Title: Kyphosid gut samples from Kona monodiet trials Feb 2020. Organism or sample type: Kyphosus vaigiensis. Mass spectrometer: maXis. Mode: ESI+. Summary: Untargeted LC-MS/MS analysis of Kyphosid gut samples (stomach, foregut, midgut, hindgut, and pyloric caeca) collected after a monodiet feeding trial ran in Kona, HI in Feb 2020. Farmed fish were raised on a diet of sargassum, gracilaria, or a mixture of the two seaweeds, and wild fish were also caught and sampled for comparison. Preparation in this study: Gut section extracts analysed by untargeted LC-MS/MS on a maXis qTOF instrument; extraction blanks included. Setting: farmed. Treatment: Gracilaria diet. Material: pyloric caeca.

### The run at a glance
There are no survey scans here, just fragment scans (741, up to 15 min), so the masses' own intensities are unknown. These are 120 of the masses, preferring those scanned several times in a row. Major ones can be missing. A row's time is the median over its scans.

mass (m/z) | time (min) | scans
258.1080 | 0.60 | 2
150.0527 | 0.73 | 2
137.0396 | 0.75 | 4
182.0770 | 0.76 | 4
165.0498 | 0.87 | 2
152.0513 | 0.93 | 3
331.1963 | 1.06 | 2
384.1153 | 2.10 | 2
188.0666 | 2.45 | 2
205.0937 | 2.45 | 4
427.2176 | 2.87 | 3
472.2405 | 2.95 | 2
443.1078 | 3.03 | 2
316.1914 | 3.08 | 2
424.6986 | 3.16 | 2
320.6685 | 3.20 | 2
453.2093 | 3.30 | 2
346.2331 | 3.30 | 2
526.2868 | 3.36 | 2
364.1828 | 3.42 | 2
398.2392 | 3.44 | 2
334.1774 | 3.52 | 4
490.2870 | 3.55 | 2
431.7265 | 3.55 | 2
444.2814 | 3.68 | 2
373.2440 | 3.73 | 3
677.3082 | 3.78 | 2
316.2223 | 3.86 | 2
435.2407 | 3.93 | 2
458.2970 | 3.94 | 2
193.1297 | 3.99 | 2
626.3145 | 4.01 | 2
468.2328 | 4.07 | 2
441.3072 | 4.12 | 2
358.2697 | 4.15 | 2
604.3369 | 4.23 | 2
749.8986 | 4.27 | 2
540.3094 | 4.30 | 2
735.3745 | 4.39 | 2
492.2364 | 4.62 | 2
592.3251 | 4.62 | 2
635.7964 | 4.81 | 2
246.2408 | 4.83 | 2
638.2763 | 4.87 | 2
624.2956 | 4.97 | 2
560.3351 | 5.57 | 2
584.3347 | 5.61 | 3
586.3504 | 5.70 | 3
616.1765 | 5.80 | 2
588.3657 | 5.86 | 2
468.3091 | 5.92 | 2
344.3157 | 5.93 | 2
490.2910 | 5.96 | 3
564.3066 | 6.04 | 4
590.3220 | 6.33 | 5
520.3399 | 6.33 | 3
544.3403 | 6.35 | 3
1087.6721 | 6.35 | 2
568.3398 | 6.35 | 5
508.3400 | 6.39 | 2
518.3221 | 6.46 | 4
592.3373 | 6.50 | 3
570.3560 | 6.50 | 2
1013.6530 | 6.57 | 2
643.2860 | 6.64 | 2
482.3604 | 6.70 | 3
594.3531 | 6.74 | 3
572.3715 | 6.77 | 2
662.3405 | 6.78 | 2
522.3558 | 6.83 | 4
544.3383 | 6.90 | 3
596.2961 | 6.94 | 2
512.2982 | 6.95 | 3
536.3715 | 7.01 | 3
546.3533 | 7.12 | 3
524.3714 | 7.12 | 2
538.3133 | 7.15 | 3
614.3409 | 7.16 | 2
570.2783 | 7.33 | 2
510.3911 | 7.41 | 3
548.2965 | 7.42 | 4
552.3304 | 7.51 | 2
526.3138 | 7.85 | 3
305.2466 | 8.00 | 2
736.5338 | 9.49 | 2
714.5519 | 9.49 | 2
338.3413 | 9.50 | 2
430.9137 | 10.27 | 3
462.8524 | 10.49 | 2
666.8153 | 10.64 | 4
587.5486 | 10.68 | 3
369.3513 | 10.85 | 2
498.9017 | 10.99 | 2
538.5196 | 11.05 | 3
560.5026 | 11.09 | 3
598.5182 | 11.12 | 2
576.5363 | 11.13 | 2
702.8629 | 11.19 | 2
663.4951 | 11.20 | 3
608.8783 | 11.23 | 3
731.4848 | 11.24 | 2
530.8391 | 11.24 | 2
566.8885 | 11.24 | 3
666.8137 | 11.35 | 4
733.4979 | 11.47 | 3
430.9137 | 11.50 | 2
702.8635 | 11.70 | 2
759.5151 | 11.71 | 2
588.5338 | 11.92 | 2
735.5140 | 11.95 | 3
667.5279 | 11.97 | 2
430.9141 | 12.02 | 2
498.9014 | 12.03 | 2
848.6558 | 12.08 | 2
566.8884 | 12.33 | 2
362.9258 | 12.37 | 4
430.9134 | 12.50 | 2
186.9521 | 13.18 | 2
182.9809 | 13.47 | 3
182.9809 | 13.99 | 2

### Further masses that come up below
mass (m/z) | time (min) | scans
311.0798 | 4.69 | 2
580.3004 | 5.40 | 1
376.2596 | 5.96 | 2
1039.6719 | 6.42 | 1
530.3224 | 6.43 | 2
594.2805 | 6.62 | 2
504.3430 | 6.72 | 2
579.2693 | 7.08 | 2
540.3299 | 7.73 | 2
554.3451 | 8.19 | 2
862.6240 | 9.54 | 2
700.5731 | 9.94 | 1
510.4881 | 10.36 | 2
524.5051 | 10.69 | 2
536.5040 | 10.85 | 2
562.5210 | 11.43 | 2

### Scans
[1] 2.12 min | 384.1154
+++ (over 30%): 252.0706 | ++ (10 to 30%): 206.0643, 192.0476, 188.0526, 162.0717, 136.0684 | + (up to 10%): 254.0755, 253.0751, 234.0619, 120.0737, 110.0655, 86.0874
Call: [M+H]+, C14H17N5O8, O=C(O)CC(Nc1ncnc2c1ncn2C1OC(CO)C(O)C1O)C(=O)O, S-N6-succinyladenosine [level 2]. Compound class: Purine nucleosides.

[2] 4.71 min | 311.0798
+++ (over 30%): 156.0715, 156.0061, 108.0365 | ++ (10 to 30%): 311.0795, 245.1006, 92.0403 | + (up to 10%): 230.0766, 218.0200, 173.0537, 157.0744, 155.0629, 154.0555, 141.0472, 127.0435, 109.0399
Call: [M+H]+ of C12H14N4O4S; probably Sulfadimethoxine, COc1cc(NS(=O)(=O)c2ccc(N)cc2)nc(OC)n1 or a near isomer.
Chance of each structure for C12H14N4O4S [M+H]+:
Sulfadimethoxine, COc1cc(NS(=O)(=O)c2ccc(N)cc2)nc(OC)n1: 0.24
Sulfadoxine, COc1ncnc(NS(=O)(=O)c2ccc(N)cc2)c1OC: 0.11
sulphamoprine, COc1cc(OC)nc(NS(=O)(=O)c2ccc(N)cc2)n1: 0.03
not listed: 0.62

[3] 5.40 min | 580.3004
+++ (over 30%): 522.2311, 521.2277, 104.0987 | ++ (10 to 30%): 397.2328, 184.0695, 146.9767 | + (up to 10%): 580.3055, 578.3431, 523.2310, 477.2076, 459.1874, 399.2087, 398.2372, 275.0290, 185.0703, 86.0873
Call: Neutral losses: C3H9N to 521.2277. A weak lead: LPC 20:5;O, C28H48NO8P, [M+Na]+.

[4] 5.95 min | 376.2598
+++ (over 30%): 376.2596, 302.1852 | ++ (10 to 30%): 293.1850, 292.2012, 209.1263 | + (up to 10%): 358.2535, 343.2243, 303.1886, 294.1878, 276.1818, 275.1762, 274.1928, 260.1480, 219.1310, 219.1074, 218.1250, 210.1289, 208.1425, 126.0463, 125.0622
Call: Assigned product ions: 302.1852 C17H24N3O2+, 292.2012 C16H26N3O2+. Tentatively CC(C)(C)C(=O)Nc1cc(NC(=O)C(C)(C)C)cc(NC(=O)C(C)(C)C)c1 (C21H33N3O3, [M+H]+). Likely class: Benzene and substituted derivatives.
Chance of each structure for C21H33N3O3 [M+H]+:
CC(C)(C)C(=O)Nc1cc(NC(=O)C(C)(C)C)cc(NC(=O)C(C)(C)C)c1: 0.70
not listed: 0.30

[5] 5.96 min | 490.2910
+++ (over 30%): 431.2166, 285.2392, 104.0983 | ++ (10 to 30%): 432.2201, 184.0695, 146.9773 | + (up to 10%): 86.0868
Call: Neutral losses: C3H9N to 431.2166. A weak lead: LPC 14:0, C22H46NO7P, [M+Na]+.

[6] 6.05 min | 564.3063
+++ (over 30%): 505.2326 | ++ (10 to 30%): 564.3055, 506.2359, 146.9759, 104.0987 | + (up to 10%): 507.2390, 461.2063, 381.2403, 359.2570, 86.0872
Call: Neutral losses: C3H9N to 505.2326. Probably LPC 20:5, C28H48NO7P, as [M+Na]+.

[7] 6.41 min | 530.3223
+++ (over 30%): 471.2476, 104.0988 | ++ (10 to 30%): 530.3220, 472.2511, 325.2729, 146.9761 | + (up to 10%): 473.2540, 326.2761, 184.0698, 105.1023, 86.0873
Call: Neutral losses: C3H9N to 471.2476. Probably LPC 17:1, C25H50NO7P, as [M+Na]+.

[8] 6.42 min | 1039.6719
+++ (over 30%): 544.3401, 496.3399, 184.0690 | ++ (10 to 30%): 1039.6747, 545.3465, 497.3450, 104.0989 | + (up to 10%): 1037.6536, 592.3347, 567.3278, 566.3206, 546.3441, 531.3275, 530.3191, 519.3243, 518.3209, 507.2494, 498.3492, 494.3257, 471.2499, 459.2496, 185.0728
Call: Probably LPC 18:2, C26H50NO7P, as [2M+H]+. This ion alone may not settle the call.

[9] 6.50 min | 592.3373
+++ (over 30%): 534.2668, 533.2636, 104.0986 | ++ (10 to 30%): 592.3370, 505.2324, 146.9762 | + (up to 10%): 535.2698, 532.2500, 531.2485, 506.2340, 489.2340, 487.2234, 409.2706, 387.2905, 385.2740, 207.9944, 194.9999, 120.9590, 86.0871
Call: Neutral losses: C3H9N to 533.2636. Peaks explained: 533.2636 C27H43NaO7P+, 505.2324 C25H39NaO7P+, 387.2905 C25H39O3+. Probably LPC 22:5, C30H52NO7P, as [M+Na]+.

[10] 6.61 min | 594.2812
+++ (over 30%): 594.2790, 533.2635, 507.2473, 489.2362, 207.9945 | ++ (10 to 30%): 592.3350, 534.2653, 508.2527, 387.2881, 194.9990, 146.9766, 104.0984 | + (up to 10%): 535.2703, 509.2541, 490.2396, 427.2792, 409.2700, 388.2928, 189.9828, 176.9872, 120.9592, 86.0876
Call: Fragment formulas: 533.2635 C27H43NaO7P+, 507.2473 C25H41NaO7P+, 489.2362 C25H39NaO6P+. Probably LPS 22:5, C28H46NO9P, as [M+Na]+.

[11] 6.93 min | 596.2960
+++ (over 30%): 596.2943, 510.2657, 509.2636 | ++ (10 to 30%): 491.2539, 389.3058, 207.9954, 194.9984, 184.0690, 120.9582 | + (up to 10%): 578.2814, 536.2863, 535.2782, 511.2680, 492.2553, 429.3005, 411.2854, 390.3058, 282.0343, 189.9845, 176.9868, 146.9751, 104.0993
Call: Fragment formulas: 429.3005 C27H41O4+, 389.3058 C25H41O3+. A weak lead: LPS 22:4, C28H48NO9P, [M+Na]+.

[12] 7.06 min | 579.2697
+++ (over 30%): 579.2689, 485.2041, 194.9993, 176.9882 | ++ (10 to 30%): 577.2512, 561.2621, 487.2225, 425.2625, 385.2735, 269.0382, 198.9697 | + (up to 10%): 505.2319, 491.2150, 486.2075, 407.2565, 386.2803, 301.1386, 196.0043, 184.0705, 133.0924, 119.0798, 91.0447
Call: A weak lead: LPG 22:6, C28H45O9P, [M+Na]+. This scan alone may not settle the call.

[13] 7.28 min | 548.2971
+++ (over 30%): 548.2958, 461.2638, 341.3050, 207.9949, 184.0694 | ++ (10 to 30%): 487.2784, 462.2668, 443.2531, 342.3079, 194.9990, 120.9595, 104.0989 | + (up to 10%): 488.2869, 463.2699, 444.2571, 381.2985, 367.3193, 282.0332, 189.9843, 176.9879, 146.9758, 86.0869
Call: A weak lead: LPS 18:0, C24H48NO9P, [M+Na]+.

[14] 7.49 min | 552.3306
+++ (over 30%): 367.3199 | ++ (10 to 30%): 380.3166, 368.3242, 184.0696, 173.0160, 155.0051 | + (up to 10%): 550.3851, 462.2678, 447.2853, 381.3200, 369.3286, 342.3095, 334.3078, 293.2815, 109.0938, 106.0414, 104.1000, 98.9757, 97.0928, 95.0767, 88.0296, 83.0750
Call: A weak lead: LPS 20:1, C26H50NO9P, [M+H]+.

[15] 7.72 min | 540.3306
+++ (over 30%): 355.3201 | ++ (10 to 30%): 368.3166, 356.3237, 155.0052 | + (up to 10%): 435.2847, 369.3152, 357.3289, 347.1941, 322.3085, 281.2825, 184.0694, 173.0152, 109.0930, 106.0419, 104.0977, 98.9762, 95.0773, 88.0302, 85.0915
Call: Fragment formulas: 368.3166 C22H42NO3+, 355.3201 C22H43O3+, 281.2825 C19H37O+. Probably LPS 19:0, C25H50NO9P, as [M+H]+.

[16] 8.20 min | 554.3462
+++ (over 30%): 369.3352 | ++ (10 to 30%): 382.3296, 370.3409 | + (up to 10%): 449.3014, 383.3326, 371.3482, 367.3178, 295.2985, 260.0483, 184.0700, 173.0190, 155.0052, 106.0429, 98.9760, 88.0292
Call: Probably LPS 20:0, C26H52NO9P, as [M+H]+.

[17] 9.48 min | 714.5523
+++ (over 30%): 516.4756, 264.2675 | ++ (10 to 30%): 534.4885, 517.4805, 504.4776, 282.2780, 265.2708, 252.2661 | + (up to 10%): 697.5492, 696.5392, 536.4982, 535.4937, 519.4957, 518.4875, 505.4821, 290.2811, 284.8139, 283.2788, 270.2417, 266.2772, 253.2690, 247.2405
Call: Neutral losses: C6H12O6 to 534.4885. A weak lead: HexCer 34:2;O3, C40H75NO9, [M+H]+.

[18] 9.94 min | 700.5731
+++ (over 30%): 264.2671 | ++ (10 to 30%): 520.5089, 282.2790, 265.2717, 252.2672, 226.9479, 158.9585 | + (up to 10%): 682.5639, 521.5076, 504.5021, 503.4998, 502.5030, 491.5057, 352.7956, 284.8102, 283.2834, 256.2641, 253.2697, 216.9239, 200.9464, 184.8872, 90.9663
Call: Fragments: 682.5639 C40H76NO7+, 520.5089 C34H66NO2+, 282.2790 C18H36NO+. [M+H]+ of HexCer 18:1;O2/16:0, C40H77NO8 (rule-based lipid annotation).

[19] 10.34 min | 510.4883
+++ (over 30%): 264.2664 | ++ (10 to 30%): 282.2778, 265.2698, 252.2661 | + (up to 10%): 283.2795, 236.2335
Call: ceramide; Cer 18:1;O2/14:0; C32H63NO3; [M+H]+.

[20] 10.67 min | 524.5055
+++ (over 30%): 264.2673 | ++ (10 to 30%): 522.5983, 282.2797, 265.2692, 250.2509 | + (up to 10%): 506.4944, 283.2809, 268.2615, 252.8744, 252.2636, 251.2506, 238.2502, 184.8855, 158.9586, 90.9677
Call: Assigned ions: 282.2797 C18H36NO+, 264.2673 C18H34N+. Lipid: Cer 18:1;O2/15:0 (C33H65NO3, [M+H]+).

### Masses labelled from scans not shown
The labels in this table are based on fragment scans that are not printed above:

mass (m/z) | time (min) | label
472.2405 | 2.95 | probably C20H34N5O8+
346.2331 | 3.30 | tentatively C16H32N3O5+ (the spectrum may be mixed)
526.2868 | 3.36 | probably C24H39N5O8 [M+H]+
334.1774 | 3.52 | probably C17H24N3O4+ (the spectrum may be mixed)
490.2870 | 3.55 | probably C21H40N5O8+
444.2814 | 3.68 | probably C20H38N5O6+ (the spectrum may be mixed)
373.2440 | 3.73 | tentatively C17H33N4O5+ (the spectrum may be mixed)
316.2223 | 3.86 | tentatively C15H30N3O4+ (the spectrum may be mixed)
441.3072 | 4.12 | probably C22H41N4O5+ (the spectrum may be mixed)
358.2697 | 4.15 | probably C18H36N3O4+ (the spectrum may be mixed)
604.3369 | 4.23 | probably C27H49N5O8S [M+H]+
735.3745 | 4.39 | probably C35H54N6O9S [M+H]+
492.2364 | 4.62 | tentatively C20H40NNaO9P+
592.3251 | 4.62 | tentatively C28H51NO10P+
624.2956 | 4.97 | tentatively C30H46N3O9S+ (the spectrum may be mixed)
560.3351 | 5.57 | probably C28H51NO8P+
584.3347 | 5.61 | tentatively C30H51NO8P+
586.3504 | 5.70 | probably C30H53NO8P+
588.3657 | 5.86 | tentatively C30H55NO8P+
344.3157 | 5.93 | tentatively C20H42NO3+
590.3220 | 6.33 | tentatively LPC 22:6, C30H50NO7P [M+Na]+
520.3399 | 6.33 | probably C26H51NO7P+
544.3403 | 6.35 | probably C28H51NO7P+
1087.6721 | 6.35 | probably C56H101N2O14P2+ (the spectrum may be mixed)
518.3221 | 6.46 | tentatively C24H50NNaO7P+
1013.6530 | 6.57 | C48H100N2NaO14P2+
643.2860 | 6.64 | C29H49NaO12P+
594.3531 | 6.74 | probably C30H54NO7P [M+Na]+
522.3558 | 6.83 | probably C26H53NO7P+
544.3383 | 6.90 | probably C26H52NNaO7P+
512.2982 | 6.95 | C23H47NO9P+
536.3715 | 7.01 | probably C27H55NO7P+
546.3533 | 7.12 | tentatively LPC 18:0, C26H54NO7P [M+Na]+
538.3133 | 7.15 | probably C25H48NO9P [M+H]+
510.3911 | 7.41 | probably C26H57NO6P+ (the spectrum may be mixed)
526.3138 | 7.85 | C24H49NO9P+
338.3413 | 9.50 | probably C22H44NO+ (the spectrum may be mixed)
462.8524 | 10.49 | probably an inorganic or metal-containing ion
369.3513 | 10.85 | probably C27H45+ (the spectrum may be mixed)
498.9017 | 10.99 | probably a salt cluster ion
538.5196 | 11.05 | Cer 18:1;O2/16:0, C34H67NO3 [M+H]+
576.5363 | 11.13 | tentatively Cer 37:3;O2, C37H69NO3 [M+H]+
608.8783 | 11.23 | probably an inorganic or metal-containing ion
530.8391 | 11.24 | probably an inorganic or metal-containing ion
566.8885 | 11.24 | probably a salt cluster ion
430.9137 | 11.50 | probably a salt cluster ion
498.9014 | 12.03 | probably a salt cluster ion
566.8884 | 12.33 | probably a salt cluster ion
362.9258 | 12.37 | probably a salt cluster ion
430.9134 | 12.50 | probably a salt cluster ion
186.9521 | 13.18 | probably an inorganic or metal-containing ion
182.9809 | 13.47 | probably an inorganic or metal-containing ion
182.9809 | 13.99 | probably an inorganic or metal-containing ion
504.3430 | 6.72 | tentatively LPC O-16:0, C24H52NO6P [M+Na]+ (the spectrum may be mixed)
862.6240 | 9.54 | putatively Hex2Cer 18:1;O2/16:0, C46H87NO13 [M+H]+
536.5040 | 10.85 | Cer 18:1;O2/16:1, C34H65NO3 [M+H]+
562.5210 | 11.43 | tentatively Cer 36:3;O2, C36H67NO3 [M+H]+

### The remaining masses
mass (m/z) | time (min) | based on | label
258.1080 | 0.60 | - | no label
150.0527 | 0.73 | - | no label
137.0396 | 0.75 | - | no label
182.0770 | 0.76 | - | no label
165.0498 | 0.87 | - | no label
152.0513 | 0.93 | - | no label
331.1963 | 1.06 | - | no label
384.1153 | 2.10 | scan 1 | putatively S-N6-succinyladenosine, C14H17N5O8 [M+H]+
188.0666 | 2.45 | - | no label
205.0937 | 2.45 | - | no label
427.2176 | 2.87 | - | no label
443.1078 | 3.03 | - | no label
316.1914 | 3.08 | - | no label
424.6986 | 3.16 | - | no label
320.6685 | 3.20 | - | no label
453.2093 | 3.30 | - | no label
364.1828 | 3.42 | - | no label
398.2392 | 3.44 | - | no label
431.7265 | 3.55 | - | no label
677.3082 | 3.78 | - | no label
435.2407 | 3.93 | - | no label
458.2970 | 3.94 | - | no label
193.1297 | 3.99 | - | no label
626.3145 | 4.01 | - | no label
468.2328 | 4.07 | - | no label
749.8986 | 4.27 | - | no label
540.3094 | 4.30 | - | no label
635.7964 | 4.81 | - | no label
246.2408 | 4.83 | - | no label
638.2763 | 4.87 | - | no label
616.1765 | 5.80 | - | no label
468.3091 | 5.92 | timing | probably [M+H]+ of the molecule that gives 490.2910 (tentatively LPC 14:0)
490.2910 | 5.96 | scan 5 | tentatively LPC 14:0, C22H46NO7P [M+Na]+
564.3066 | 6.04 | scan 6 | likely LPC 20:5, C28H48NO7P [M+Na]+
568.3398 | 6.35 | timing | probably [M+H]+ of the molecule that gives 590.3220 (tentatively LPC 22:6)
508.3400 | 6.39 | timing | probably [M+H]+ of the molecule that gives 530.3224 (likely LPC 17:1)
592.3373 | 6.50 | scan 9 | likely LPC 22:5, C30H52NO7P [M+Na]+
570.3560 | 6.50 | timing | probably [M+H]+ of the molecule that gives 592.3373 (likely LPC 22:5)
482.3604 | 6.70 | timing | probably [M+H]+ of the molecule that gives 504.3430 (tentatively LPC O-16:0)
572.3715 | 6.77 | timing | probably [M+H]+ of the molecule that gives 594.3531 (C30H54NO7P)
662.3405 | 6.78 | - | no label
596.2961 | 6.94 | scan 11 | tentatively LPS 22:4, C28H48NO9P [M+Na]+
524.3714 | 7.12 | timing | probably [M+H]+ of the molecule that gives 546.3533 (tentatively LPC 18:0)
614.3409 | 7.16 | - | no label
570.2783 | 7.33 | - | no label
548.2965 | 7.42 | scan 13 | tentatively LPS 18:0, C24H48NO9P [M+Na]+
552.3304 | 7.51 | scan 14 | tentatively LPS 20:1, C26H50NO9P [M+H]+
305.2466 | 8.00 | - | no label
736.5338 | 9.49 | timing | probably [M+Na]+ of the molecule that gives 714.5519 (tentatively HexCer 34:2;O3)
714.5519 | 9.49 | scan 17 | tentatively HexCer 34:2;O3, C40H75NO9 [M+H]+
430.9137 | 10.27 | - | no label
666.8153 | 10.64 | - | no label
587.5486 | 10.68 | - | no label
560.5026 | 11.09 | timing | probably [M+Na]+ of the molecule that gives 538.5196 (Cer 18:1;O2/16:0)
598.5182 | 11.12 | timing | probably [M+Na]+ of the molecule that gives 576.5363 (tentatively Cer 37:3;O2)
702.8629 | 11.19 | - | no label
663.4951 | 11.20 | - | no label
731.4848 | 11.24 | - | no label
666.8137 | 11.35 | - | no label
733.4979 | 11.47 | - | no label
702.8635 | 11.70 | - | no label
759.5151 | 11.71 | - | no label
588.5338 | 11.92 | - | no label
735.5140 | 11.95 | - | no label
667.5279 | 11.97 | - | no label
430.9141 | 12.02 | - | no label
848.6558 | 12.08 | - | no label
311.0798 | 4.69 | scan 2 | likely Sulfadimethoxine or an isomer, C12H14N4O4S [M+H]+, often an added standard
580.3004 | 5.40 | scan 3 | tentatively LPC 20:5;O, C28H48NO8P [M+Na]+
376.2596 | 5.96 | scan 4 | tentatively CC(C)(C)C(=O)Nc1cc(NC(=O)C(C)(C)C)cc(NC(=O)C(C)(C)C)c1, C21H33N3O3 [M+H]+, usually a lab contaminant
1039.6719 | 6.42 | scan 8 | likely LPC 18:2, C26H50NO7P [2M+H]+
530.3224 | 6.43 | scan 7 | likely LPC 17:1, C25H50NO7P [M+Na]+
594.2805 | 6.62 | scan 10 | likely LPS 22:5, C28H46NO9P [M+Na]+
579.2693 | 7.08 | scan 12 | tentatively LPG 22:6, C28H45O9P [M+Na]+
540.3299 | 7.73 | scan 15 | likely LPS 19:0, C25H50NO9P [M+H]+
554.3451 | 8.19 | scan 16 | likely LPS 20:0, C26H52NO9P [M+H]+
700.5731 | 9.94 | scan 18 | HexCer 18:1;O2/16:0, C40H77NO8 [M+H]+
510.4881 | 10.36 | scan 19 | Cer 18:1;O2/14:0, C32H63NO3 [M+H]+
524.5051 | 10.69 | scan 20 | Cer 18:1;O2/15:0, C33H65NO3 [M+H]+

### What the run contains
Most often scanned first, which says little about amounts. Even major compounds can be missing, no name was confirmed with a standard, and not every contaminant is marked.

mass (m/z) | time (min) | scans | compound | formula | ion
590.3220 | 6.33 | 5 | tentatively LPC 22:6 | C30H50NO7P | [M+Na]+
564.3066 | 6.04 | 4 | likely LPC 20:5 | C28H48NO7P | [M+Na]+
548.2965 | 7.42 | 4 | tentatively LPS 18:0 | C24H48NO9P | [M+Na]+
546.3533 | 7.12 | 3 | tentatively LPC 18:0 | C26H54NO7P | [M+Na]+
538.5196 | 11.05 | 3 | Cer 18:1;O2/16:0 | C34H67NO3 | [M+H]+
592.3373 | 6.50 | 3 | likely LPC 22:5 | C30H52NO7P | [M+Na]+
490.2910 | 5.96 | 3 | tentatively LPC 14:0 | C22H46NO7P | [M+Na]+
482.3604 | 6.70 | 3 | tentatively LPC O-16:0 (the spectrum may be mixed) | C24H52NO6P | probably [M+H]+
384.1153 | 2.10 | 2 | putatively S-N6-succinyladenosine | C14H17N5O8 | [M+H]+
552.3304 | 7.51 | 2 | tentatively LPS 20:1 | C26H50NO9P | [M+H]+
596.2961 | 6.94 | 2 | tentatively LPS 22:4 | C28H48NO9P | [M+Na]+
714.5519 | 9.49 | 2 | tentatively HexCer 34:2;O3 | C40H75NO9 | [M+H]+
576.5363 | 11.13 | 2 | tentatively Cer 37:3;O2 | C37H69NO3 | [M+H]+
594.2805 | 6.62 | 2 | likely LPS 22:5 | C28H46NO9P | [M+Na]+
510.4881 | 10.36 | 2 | Cer 18:1;O2/14:0 | C32H63NO3 | [M+H]+
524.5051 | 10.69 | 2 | Cer 18:1;O2/15:0 | C33H65NO3 | [M+H]+
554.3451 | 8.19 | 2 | likely LPS 20:0 | C26H52NO9P | [M+H]+
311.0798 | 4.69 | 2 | likely Sulfadimethoxine or an isomer, often an added standard | C12H14N4O4S | [M+H]+
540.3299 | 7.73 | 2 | likely LPS 19:0 | C25H50NO9P | [M+H]+
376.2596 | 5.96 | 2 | tentatively CC(C)(C)C(=O)Nc1cc(NC(=O)C(C)(C)C)cc(NC(=O)C(C)(C)C)c1, usually a lab contaminant | C21H33N3O3 | [M+H]+
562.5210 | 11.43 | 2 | tentatively Cer 36:3;O2 | C36H67NO3 | [M+H]+
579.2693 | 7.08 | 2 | tentatively LPG 22:6 | C28H45O9P | [M+Na]+
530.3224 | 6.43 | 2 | likely LPC 17:1 | C25H50NO7P | [M+Na]+
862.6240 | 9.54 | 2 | putatively Hex2Cer 18:1;O2/16:0 | C46H87NO13 | [M+H]+
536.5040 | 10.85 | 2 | Cer 18:1;O2/16:1 | C34H65NO3 | [M+H]+
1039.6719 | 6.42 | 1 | likely LPC 18:2 | C26H50NO7P | [2M+H]+
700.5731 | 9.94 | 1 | HexCer 18:1;O2/16:0 | C40H77NO8 | [M+H]+
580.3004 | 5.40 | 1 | tentatively LPC 20:5;O | C28H48NO8P | [M+Na]+